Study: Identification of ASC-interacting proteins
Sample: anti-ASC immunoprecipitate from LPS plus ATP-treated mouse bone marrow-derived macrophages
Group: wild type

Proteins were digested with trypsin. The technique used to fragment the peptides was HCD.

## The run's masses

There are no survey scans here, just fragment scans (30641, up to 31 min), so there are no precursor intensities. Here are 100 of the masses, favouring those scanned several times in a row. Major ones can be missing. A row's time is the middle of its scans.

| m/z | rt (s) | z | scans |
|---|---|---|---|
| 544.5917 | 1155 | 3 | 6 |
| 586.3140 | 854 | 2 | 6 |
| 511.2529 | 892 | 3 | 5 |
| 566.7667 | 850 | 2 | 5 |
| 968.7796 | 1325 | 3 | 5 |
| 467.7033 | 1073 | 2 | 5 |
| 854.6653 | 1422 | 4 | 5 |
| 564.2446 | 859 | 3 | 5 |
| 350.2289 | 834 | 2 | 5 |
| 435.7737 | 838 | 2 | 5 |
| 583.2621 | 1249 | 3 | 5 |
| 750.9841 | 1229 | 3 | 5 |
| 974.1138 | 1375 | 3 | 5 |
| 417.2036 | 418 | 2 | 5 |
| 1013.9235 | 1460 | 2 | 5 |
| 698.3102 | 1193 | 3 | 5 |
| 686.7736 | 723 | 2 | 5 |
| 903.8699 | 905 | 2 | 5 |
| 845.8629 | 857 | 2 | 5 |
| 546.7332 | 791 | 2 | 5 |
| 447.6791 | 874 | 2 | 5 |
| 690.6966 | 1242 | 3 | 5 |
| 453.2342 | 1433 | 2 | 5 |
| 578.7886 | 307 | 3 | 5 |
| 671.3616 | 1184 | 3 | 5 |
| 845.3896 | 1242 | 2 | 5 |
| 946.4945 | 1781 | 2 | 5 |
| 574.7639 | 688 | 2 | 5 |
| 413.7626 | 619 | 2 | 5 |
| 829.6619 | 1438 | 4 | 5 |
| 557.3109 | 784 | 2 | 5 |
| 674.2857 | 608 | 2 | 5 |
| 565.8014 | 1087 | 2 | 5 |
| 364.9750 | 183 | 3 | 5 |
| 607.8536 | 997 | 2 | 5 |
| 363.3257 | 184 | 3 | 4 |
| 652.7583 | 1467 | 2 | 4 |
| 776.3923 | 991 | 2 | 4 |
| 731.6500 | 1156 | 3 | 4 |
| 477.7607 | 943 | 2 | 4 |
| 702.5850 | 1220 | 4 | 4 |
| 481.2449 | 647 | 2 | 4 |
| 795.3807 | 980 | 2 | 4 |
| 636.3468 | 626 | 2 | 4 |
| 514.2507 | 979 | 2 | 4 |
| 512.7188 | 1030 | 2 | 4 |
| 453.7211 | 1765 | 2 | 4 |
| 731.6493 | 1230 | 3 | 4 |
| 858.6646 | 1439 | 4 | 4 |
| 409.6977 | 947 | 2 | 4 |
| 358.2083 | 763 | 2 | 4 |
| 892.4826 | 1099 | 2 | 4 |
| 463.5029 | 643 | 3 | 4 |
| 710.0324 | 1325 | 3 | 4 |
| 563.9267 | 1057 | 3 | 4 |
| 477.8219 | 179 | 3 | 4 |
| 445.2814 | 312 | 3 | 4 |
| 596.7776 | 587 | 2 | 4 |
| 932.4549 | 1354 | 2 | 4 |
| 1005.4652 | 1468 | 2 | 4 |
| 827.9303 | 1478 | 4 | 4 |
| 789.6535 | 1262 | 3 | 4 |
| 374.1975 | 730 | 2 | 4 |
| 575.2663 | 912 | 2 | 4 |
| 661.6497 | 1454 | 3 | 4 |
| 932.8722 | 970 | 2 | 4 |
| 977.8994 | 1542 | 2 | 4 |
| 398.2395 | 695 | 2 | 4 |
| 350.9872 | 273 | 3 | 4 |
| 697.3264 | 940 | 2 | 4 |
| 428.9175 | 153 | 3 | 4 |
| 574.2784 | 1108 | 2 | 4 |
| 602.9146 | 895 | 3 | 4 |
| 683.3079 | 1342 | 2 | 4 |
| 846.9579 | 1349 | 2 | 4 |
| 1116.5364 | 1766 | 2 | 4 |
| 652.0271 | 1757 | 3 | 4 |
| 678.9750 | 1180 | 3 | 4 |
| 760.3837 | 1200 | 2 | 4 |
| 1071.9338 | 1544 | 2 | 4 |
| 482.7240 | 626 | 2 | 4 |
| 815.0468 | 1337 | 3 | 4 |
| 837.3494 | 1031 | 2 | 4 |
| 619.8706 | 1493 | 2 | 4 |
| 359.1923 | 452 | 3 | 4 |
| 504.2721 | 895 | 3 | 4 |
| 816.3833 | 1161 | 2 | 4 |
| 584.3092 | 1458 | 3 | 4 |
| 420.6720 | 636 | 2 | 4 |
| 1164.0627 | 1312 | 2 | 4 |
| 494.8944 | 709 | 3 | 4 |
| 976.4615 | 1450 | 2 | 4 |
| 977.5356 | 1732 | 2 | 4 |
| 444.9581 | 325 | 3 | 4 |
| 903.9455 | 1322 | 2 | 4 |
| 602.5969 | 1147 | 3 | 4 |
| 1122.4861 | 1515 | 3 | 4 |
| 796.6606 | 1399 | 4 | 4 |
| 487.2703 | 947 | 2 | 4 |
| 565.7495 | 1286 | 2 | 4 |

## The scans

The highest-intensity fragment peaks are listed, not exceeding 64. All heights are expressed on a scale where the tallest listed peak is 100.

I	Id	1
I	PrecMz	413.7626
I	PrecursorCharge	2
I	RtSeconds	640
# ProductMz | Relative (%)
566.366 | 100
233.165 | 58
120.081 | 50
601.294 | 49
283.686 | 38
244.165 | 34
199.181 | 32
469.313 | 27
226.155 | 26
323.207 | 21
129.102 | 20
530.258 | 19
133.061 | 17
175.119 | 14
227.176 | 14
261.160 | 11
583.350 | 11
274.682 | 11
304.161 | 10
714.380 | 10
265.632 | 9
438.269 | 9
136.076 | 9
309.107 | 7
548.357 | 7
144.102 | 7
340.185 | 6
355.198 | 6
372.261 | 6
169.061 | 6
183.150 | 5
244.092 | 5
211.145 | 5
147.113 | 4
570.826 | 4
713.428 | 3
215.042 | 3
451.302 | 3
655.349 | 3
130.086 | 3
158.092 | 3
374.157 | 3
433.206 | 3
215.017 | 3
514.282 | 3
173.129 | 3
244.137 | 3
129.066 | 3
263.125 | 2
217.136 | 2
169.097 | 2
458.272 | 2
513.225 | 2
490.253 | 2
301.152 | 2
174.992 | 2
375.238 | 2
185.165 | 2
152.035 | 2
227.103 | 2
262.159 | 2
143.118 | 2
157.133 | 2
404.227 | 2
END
Fragment assignments: y1 (147.113) | y2 (244.165) | y3 (372.261) | y4 (469.313) | y5 (566.366) | y5²⁺ (283.686) | y6 (713.428) | b2 (261.160) | y1-H2O (129.102) | y1-NH3 (130.086) | y2-H2O (226.155) | y4-H2O (451.302) | a2 (233.165) | internal PPK (323.207) | imm. F (120.081)
Peptide: IFPPKPK, fairly confident; or LFPPKPK, doubtful
Mass alone cannot separate the I and L versions.

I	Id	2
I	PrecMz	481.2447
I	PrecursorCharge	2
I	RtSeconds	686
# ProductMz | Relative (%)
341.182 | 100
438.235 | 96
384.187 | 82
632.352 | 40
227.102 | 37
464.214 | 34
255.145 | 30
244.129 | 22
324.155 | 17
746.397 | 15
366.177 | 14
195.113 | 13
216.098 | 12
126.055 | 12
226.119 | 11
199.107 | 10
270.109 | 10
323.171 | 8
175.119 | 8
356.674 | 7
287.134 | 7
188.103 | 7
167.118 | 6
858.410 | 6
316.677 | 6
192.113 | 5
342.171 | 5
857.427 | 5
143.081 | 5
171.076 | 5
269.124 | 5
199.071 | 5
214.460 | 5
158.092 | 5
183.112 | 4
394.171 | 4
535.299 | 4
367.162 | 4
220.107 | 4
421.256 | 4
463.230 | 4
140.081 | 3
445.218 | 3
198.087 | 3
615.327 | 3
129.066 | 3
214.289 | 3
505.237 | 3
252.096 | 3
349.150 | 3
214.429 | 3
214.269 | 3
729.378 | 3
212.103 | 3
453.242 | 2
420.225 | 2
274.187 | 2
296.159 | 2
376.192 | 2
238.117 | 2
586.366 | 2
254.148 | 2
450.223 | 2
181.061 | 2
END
Fragment assignments: y1 (175.119) | y2 (274.187) | y3 (421.256) | y4 (535.299) | y5 (632.352) | y5²⁺ (316.677) | y6 (746.397) | b2 (216.098) | y1-NH3 (158.092) | y5-NH3 (615.327) | b2-H2O (198.087) | b2-NH3 (199.071) | a2 (188.103)
Peptide: NTNPNFVR, confident

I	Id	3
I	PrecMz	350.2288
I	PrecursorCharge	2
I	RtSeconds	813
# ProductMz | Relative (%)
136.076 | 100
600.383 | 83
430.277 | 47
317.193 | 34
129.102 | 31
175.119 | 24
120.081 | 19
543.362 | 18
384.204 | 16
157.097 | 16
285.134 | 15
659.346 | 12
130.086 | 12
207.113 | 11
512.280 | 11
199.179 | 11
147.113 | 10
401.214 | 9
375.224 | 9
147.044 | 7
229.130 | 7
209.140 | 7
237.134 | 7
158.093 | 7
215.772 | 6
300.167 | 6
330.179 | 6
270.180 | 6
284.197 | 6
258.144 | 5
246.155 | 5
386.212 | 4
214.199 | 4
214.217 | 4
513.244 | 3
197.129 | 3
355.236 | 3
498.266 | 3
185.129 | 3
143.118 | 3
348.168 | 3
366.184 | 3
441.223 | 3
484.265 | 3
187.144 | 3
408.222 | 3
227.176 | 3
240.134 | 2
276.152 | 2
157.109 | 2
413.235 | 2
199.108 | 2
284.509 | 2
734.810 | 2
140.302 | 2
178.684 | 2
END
Fragment assignments: y1 (175.119) | y2 (246.155) | y3 (317.193) | y4 (430.277) | y5 (543.362) | y6 (600.383) | b2 (157.097) | b3 (270.180) | y1-H2O (157.109) | y1-NH3 (158.093) | y2-NH3 (229.130) | y3-NH3 (300.167) | a2 (129.102) | internal IA (185.129) | internal LI-CO (199.179) | internal LI (227.176) | internal GLI (284.197) | internal GLIA (355.236)
Peptide: VGLIAAR, confident

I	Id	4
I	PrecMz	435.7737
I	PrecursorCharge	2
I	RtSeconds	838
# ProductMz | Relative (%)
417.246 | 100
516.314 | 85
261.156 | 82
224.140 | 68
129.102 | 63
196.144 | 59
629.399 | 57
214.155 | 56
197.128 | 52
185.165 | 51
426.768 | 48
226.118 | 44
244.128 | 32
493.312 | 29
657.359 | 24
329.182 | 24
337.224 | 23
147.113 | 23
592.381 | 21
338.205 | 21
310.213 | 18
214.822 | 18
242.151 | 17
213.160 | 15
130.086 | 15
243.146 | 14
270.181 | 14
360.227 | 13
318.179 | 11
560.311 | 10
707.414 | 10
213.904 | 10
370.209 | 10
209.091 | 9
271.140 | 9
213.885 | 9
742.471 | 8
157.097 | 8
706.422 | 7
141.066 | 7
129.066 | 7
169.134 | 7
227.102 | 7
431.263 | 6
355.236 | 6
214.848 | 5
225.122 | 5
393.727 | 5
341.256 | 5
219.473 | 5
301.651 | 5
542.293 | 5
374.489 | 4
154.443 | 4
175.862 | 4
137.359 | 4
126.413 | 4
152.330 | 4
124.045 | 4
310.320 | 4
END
Fragment assignments: y1 (147.113) | y2 (261.156) | y3 (360.227) | y4 (417.246) | y5 (516.314) | y6 (629.399) | b2 (242.151) | b3 (355.236) | y1-H2O (129.102) | y1-NH3 (130.086) | y2-H2O (243.146) | y2-NH3 (244.128) | b2-H2O (224.140) | b2-NH3 (225.122) | b3-H2O (337.224) | b3-NH3 (338.205) | b5-H2O (493.312) | b6-H2O (592.381) | b7-H2O (706.422) | b7-NH3 (707.414) | a2 (214.155) | p-H2O²⁺ (426.768) | internal VG (157.097) | internal IV-CO (185.165) | internal IV (213.160) | internal IVG (270.181) | internal GVN (271.140) | internal VGVN (370.209)
Peptide: QLIVGVNK, confident

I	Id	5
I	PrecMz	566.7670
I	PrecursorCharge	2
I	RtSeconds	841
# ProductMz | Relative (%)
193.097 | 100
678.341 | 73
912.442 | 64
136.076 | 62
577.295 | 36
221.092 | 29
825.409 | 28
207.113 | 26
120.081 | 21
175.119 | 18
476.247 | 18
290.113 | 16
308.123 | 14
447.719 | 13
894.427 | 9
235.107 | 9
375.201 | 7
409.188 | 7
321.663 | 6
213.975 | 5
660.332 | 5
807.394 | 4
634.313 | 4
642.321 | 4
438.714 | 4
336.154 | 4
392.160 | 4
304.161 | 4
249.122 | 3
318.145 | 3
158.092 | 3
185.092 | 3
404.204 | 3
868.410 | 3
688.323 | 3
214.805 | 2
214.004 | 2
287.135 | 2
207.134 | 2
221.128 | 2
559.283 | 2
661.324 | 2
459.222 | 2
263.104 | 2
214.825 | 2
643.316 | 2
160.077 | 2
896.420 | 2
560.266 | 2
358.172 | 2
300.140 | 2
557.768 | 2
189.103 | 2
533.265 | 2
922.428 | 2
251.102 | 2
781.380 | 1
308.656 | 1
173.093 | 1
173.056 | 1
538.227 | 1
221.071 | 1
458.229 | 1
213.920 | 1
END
Fragment assignments: y1 (175.119) | y2 (304.161) | y3 (375.201) | y4 (476.247) | y5 (577.295) | y6 (678.341) | y7 (825.409) | y8 (912.442) | b2 (221.092) | b3 (308.123) | y1-NH3 (158.092) | y2-NH3 (287.135) | y3-NH3 (358.172) | y4-NH3 (459.222) | y5-H2O (559.283) | y5-NH3 (560.266) | y6-H2O (660.332) | y7-H2O (807.394) | y7-H2O²⁺ (404.204) | y8-H2O (894.427) | y8-H2O²⁺ (447.719) | b3-H2O (290.113) | b5-H2O (538.227) | a2 (193.097) | p-H2O²⁺ (557.768) | internal TA (173.093) | internal SF-CO (207.113) | internal FT-CO (221.128) | internal SF (235.107) | internal FT (249.122) | internal YS (251.102) | internal SFT-H2O (318.145) | internal SFT (336.154) | imm. F (120.081) | imm. Y (136.076)
Peptide: GYSFTTTAER, confident

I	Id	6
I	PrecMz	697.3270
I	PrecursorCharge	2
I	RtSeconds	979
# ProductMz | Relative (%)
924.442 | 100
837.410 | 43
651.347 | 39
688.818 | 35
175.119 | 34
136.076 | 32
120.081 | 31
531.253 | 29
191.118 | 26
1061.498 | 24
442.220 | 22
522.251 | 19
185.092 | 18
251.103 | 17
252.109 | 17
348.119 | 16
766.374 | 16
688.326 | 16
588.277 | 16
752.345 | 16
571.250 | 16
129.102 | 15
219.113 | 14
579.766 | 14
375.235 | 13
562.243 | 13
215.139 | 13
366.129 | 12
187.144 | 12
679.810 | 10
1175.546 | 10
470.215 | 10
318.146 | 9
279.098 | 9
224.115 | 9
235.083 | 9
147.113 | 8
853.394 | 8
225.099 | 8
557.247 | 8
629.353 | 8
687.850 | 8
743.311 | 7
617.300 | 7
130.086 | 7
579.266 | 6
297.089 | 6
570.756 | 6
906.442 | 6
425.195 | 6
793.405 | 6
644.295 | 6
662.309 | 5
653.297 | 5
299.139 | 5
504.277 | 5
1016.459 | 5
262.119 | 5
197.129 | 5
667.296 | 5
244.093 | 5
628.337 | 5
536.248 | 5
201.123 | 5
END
Fragment assignments: y1 (175.119) | y3 (375.235) | y4 (504.277) | y5 (651.347) | y6 (766.374) | y7 (837.410) | y8 (924.442) | y9 (1061.498) | y9²⁺ (531.253) | y10 (1175.546) | y10²⁺ (588.277) | b2 (219.113) | b4 (470.215) | b5 (557.247) | b7 (743.311) | y9-H2O²⁺ (522.251) | y10-H2O²⁺ (579.266) | y10-NH3²⁺ (579.766) | y11-NH3²⁺ (653.297) | a2 (191.118) | a4 (442.220) | p-H2O²⁺ (688.326) | p-NH3²⁺ (688.818) | internal TV (201.123) | internal NH-CO (224.115) | internal HS (225.099) | internal NH (252.109) | internal FN (262.119) | imm. F (120.081)
Peptide: AFNHSADFETVR, confident

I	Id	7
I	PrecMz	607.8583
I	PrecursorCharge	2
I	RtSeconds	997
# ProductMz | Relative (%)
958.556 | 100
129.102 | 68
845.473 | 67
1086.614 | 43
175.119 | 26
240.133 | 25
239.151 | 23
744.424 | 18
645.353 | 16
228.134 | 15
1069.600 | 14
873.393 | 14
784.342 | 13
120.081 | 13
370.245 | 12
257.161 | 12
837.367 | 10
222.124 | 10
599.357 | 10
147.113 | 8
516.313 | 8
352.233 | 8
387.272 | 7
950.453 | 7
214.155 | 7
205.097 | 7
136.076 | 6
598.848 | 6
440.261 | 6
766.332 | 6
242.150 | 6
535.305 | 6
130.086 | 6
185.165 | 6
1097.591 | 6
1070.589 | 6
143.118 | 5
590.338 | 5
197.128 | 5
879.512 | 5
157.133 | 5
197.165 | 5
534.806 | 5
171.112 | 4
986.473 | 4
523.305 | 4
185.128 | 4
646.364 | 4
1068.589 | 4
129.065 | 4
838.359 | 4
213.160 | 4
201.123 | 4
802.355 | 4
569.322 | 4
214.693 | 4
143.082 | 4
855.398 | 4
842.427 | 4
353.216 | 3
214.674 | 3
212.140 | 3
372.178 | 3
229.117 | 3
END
Fragment assignments: y1 (175.119) | y3 (387.272) | y4 (516.313) | y5 (645.353) | y6 (744.424) | y7 (845.473) | y8 (958.556) | y9 (1086.614) | b2 (257.161) | b3 (370.245) | y9-H2O²⁺ (534.806) | b2-H2O (239.151) | b2-NH3 (240.133) | b3-H2O (352.233) | b3-NH3 (353.216) | p-H2O²⁺ (598.848) | internal LV-CO (185.165) | internal TV (201.123) | internal LV (213.160) | internal QI-CO (214.155) | internal VE (229.117) | internal QI (242.150) | internal EEL (372.178) | y9-H2O²⁺ 13C (535.305)
Peptide: KQITVEELVR, confident

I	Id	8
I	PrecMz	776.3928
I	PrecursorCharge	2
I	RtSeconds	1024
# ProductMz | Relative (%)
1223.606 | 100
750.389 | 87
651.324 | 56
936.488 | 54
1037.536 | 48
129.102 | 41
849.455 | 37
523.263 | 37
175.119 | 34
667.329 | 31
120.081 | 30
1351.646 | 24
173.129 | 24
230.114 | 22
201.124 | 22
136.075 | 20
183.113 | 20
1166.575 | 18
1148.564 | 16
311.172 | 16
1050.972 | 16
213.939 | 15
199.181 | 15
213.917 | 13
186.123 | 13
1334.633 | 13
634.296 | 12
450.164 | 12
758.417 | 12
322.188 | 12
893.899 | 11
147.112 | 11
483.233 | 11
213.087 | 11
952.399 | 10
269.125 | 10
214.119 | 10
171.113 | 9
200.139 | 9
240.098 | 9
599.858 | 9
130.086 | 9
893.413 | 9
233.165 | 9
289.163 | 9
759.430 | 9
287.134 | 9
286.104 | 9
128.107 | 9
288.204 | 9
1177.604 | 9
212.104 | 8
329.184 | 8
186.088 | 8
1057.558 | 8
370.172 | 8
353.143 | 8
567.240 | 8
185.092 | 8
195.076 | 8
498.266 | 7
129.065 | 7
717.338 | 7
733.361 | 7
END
Fragment assignments: y1 (175.119) | y2 (289.163) | y4 (523.263) | y5 (651.324) | y6 (750.389) | y7 (849.455) | y8 (936.488) | y9 (1037.536) | y10 (1166.575) | y11 (1223.606) | y12 (1351.646) | b2 (201.124) | b3 (329.184) | y5-NH3 (634.296) | y6-NH3 (733.361) | y10-H2O (1148.564) | y12-NH3 (1334.633) | y12-H2O²⁺ (667.329) | b2-H2O (183.113) | b3-H2O (311.172) | a2 (173.129) | internal QG (186.088) | internal TQ-H2O (212.104) | internal TQ (230.114) | internal TQG-H2O (269.125) | internal TQG (287.134) | imm. F (120.081)
Peptide: VTQGT(+27.99)TSVVQSFNR, fairly confident

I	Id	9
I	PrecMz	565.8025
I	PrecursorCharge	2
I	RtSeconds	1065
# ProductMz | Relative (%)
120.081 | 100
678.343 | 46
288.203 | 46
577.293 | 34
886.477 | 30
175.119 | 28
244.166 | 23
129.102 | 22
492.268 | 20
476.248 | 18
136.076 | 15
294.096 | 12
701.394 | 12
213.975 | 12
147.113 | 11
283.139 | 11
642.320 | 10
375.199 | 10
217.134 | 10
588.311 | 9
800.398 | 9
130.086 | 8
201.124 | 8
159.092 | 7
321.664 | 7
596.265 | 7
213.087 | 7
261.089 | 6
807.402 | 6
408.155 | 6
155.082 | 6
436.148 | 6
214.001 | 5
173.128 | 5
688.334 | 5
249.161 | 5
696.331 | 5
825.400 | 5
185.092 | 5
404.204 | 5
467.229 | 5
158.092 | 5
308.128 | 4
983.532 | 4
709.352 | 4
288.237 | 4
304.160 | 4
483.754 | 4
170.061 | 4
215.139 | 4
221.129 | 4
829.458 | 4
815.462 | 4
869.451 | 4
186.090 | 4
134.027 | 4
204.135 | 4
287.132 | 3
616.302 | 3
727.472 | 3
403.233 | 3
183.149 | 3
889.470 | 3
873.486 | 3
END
Fragment assignments: y1 (175.119) | y2 (288.203) | y3 (403.233) | y5 (588.311) | y6 (701.394) | y7 (829.458) | y8 (886.477) | y9 (983.532) | y9²⁺ (492.268) | y1-NH3 (158.092) | y8-NH3 (869.451) | y9-NH3²⁺ (483.754) | a2 (217.134) | internal PG (155.082) | internal PGQ (283.139) | imm. F (120.081)
Peptide: FPGQLNADLR, confident

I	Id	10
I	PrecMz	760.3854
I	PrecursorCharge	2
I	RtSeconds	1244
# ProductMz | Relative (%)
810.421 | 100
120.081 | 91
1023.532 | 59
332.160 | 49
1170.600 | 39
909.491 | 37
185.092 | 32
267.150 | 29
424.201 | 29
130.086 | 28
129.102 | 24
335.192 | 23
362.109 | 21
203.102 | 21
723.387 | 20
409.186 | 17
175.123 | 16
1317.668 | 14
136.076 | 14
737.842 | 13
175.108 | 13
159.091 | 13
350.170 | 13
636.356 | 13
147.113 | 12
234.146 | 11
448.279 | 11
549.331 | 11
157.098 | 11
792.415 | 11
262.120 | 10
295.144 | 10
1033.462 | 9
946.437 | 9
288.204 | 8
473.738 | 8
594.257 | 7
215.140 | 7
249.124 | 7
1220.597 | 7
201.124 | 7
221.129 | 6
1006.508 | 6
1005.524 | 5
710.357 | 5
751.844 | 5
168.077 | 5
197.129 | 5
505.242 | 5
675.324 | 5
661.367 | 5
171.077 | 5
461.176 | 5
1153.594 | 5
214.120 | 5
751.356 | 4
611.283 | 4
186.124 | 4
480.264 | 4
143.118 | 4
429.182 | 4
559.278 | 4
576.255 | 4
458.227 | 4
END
Fragment assignments: y1 (147.113) | y2 (234.146) | y3 (335.192) | y4 (448.279) | y5 (549.331) | y6 (636.356) | y7 (723.387) | y8 (810.421) | y9 (909.491) | y10 (1023.532) | y11 (1170.600) | y12 (1317.668) | b2 (203.102) | b3 (350.170) | b5 (611.283) | b6 (710.357) | y1-H2O (129.102) | y1-NH3 (130.086) | y8-H2O (792.415) | y10-H2O (1005.524) | y10-NH3 (1006.508) | b2-H2O (185.092) | b3-H2O (332.160) | b5-NH3 (594.257) | a2 (175.108) | internal NV-CO (186.124) | internal TL-H2O (197.129) | internal NV (214.120) | internal TL (215.140) | internal TF-CO (221.129) | internal TF (249.124) | internal FN (262.120) | internal FF-CO (267.150) | internal FF (295.144) | internal FFN (409.186) | imm. F (120.081)
Peptide: TTFFNVSSSTLTSK, confident

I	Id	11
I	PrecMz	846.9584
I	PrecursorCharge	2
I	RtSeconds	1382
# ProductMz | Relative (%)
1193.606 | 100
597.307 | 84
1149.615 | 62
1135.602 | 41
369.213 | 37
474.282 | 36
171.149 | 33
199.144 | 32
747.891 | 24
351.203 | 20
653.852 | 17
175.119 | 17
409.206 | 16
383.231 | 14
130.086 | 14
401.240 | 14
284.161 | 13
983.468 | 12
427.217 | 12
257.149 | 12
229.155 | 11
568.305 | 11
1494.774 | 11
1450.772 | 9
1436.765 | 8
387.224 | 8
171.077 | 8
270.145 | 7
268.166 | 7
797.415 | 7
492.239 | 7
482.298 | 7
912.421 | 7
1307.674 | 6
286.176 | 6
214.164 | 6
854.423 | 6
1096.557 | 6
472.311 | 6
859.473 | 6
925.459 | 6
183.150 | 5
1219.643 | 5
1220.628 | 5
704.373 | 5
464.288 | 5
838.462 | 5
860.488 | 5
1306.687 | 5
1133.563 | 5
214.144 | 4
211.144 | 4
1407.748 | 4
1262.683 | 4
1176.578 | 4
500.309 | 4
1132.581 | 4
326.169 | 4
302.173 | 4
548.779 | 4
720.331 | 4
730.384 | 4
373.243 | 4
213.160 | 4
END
Fragment assignments: y1 (175.119) | y3 (474.282) | y6 (854.423) | y7 (983.468) | y7²⁺ (492.239) | y8 (1096.557) | y8²⁺ (548.779) | y9 (1193.606) | y9²⁺ (597.307) | y10 (1306.687) | y10²⁺ (653.852) | y11 (1407.748) | y11²⁺ (704.373) | y12 (1494.774) | y12²⁺ (747.891) | y13²⁺ (797.415) | b2 (199.144) | b3 (286.176) | b4 (387.224) | b5 (500.309) | b11 (1219.643) | y9-NH3 (1176.578) | b3-H2O (268.166) | b4-H2O (369.213) | b5-H2O (482.298) | a2 (171.149) | a5 (472.311) | internal LP-CO (183.150) | internal LP (211.144) | internal STL-H2O (284.161) | internal STL (302.173) | internal VSTL (401.240) | internal PIT(+27.99)HQD (720.331)
Peptide: VVSTLPIT(+27.99)HQDWLR, fairly confident

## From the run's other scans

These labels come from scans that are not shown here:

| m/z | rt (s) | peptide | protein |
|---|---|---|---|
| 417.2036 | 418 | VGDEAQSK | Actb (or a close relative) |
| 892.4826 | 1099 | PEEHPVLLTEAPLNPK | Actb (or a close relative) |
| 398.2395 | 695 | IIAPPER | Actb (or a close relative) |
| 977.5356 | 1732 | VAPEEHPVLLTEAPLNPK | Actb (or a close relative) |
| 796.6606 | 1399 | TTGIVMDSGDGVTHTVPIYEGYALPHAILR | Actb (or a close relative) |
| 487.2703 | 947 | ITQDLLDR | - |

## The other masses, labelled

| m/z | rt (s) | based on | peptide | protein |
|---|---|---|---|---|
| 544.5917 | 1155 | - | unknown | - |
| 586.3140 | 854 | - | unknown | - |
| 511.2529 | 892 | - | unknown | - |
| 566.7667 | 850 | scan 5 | GYSFTTTAER | Actb (or a close relative) |
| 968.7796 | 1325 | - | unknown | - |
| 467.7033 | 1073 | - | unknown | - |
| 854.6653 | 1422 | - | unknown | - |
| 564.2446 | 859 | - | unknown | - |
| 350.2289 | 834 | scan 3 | VGLIAAR | Rpl8 |
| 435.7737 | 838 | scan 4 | QLIVGVNK | Eef1a1 (or a close relative) |
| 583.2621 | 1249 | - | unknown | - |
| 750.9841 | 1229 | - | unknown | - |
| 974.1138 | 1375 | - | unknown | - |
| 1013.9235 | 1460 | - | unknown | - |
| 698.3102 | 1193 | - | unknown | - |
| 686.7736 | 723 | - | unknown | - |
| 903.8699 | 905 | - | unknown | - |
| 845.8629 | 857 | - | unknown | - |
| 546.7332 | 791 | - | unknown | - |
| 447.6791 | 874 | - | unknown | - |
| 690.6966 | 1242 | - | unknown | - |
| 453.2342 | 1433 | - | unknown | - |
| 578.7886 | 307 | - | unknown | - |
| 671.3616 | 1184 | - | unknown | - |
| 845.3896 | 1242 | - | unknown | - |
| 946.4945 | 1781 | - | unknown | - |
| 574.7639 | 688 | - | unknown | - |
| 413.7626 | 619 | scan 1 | IFPPKPK | - |
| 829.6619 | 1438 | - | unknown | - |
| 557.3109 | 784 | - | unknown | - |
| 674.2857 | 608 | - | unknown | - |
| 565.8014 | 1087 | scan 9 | FPGQLNADLR | Tubb5 (or a close relative) |
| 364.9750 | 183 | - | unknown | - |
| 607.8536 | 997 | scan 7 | KQITVEELVR | Plec |
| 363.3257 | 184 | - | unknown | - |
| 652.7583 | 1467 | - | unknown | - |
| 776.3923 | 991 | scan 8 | VTQGT(+27.99)TSVVQSFNR | - |
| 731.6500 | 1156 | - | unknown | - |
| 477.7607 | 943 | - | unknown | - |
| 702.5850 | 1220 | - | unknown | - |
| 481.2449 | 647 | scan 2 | NTNPNFVR | Myh9 (or a close relative) |
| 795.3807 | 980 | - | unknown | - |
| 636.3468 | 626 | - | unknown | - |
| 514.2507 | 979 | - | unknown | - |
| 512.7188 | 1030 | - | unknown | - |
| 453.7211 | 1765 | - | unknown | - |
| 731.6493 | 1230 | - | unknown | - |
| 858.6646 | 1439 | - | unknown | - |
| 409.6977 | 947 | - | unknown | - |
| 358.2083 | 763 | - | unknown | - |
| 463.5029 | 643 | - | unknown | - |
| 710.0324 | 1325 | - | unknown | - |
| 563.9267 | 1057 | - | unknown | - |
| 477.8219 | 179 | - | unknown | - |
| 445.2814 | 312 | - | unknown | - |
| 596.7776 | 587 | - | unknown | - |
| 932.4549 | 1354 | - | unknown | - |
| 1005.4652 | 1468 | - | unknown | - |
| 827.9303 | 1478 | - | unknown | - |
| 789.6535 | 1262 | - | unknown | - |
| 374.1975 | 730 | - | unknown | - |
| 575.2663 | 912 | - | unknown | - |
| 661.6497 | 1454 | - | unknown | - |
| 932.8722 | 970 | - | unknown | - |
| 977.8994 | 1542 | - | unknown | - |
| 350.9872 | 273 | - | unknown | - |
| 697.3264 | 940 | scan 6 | AFNHSADFETVR | Actr2 |
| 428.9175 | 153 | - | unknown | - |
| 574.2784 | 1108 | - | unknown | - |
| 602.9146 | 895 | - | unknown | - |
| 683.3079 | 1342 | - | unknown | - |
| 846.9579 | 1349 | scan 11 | VVSTLPIT(+27.99)HQDWLR | - |
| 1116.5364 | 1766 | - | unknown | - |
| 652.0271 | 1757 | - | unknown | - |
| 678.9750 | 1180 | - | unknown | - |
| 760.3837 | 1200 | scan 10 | TTFFNVSSSTLTSK | Katna1 (or a close relative) |
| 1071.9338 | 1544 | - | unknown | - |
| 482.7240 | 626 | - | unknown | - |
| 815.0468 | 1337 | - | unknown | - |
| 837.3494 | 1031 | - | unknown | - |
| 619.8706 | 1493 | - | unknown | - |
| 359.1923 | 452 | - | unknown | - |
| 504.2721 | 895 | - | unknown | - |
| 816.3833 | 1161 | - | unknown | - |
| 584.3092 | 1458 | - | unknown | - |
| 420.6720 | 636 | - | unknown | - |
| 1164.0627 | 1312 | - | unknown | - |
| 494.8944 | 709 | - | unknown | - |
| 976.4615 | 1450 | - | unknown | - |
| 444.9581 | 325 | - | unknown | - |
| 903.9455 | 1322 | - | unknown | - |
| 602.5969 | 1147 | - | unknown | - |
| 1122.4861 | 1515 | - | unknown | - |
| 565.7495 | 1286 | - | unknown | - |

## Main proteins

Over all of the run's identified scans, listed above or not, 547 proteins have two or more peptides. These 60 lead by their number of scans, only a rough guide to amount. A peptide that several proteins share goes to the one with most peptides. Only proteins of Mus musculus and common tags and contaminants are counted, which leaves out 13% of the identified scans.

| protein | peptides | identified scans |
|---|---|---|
| Myosin-9 (Myh9, Q8VDD5) | 227 | 439 |
| Actin, cytoplasmic 1 (Actb, P60710) | 102 | 306 |
| Plectin (Plec, Q9QXS1) | 200 | 225 |
| Filamin-A (Flna, Q8BTM8) | 127 | 163 |
| Microtubule-actin cross-linking factor 1, isoforms 1/2/3/4 (Macf1, Q9QXZ0) | 126 | 137 |
| Keratin, type II cytoskeletal 1 (KRT1, P04264, Homo sapiens), a common contaminant | 55 | 92 |
| Ras GTPase-activating-like protein IQGAP1 (Iqgap1, Q9JKF1) | 67 | 85 |
| Unconventional myosin-Va (Myo5a, Q99104) | 60 | 65 |
| Vimentin (Vim, P20152) | 41 | 65 |
| Dihydrolipoyllysine-residue acetyltransferase component of pyruvate dehydrogenase complex, mitochondrial (Dlat, Q8BMF4) | 34 | 63 |
| Keratin, type I cytoskeletal 9 (KRT9, P35527, Homo sapiens), a common contaminant | 40 | 59 |
| Unconventional myosin-XVIIIa (Myo18a, Q9JMH9) | 54 | 56 |
| Keratin, type II cytoskeletal 2 epidermal (KRT2, P35908, Homo sapiens), a common contaminant | 43 | 51 |
| Unconventional myosin-Ic (Myo1c, Q9WTI7) | 38 | 50 |
| Keratin, type I cytoskeletal 10 (KRT10, P13645, Homo sapiens), a common contaminant | 35 | 50 |
| Unconventional myosin-Ig (Myo1g, Q5SUA5) | 45 | 49 |
| Unconventional myosin-Ie (Myo1e, E9Q634) | 41 | 48 |
| Alpha-actinin-4 (Actn4, P57780) | 39 | 47 |
| Gelsolin (Gsn, P13020) | 34 | 46 |
| Pyruvate dehydrogenase E1 component subunit alpha, somatic form, mitochondrial (Pdha1, P35486) | 28 | 42 |
| E3 ubiquitin-protein ligase RNF213 (Rnf213, E9Q555) | 35 | 36 |
| Clathrin heavy chain 1 (Cltc, Q68FD5) | 32 | 36 |
| Protein flightless-1 homolog (Flii, Q9JJ28) | 31 | 36 |
| Cytoplasmic dynein 1 heavy chain 1 (Dync1h1, Q9JHU4) | 34 | 34 |
| Coiled-coil domain-containing protein 88B (Ccdc88b, Q4QRL3) | 31 | 34 |
| Myosin IF (Myo1f, Q8CG29) | 28 | 34 |
| Pyruvate dehydrogenase E1 component subunit beta, mitochondrial (Pdhb, Q9D051) | 15 | 33 |
| AHNAK nucleoprotein (Ahnak, E9Q616) | 30 | 31 |
| Trypsin (P00761, Sus scrofa), a common contaminant | 13 | 31 |
| Sialoadhesin (Siglec1, Q62230) | 27 | 29 |
| Talin-1 (Tln1, P26039) | 27 | 28 |
| Endoplasmic reticulum chaperone BiP (Hspa5, P20029) | 23 | 28 |
| Keratin, type II cytoskeletal 5 (KRT5, P13647, Homo sapiens), a common contaminant | 21 | 26 |
| Filamin-B (Flnb, Q80X90) | 24 | 25 |
| Keratin, type I cytoskeletal 14 (KRT14, P02533, Homo sapiens), a common contaminant | 22 | 25 |
| Dedicator of cytokinesis protein 8 (Dock8, Q8C147) | 24 | 24 |
| Plastin-2 (Lcp1, Q61233) | 23 | 24 |
| Oxysterol-binding protein-related protein 8 (Osbpl8, B9EJ86) | 22 | 24 |
| Albumin (ALB, P02769, Bos taurus), a common contaminant | 22 | 24 |
| Coronin-1C (Coro1c, Q9WUM4) | 23 | 23 |
| Actin-related protein 3 (Actr3, Q99JY9) | 17 | 23 |
| Elongation factor 1-alpha 1 (Eef1a1, P10126) | 15 | 23 |
| Alpha-actinin-1 (Actn1, Q7TPR4) | 22 | 22 |
| Actin-related protein 2/3 complex subunit 2 (Arpc2, Q9CVB6) | 17 | 22 |
| F-actin-capping protein subunit beta (Capzb, P47757) | 13 | 22 |
| Heat shock cognate 71 kDa protein (Hspa8, P63017) | 18 | 21 |
| Progranulin (Grn, P28798) | 18 | 21 |
| EF-hand domain-containing protein D2 (Efhd2, Q9D8Y0) | 17 | 21 |
| Polyadenylate-binding protein 1 (Pabpc1, P29341) | 19 | 20 |
| Spectrin alpha chain, non-erythrocytic 1 (Sptan1, P16546) | 19 | 20 |
| Keratin, type II cytoskeletal 6A (KRT6A, P02538, Homo sapiens), a common contaminant | 19 | 20 |
| Isoform 2 of Tropomyosin alpha-3 chain (Tpm3, P21107-2) (or a close relative) | 19 | 20 |
| Pyruvate dehydrogenase protein X component, mitochondrial (Pdhx, Q8BKZ9) | 15 | 20 |
| Myosin regulatory light chain 12B (Myl12b, Q3THE2) | 13 | 20 |
| Glyceraldehyde-3-phosphate dehydrogenase (Gapdh, P16858) | 13 | 19 |
| Spectrin beta chain, non-erythrocytic 1 (Sptbn1, Q62261) | 18 | 18 |
| Large ribosomal subunit protein uL30 (Rpl7, P14148) | 18 | 18 |
| Inositol 1,4,5-trisphosphate-gated calcium channel ITPR3 (Itpr3, P70227) | 17 | 18 |
| Actin-related protein 2/3 complex subunit 1B (Arpc1b, Q9WV32) | 15 | 18 |
| Tubulin beta-5 chain (Tubb5, P99024) | 14 | 18 |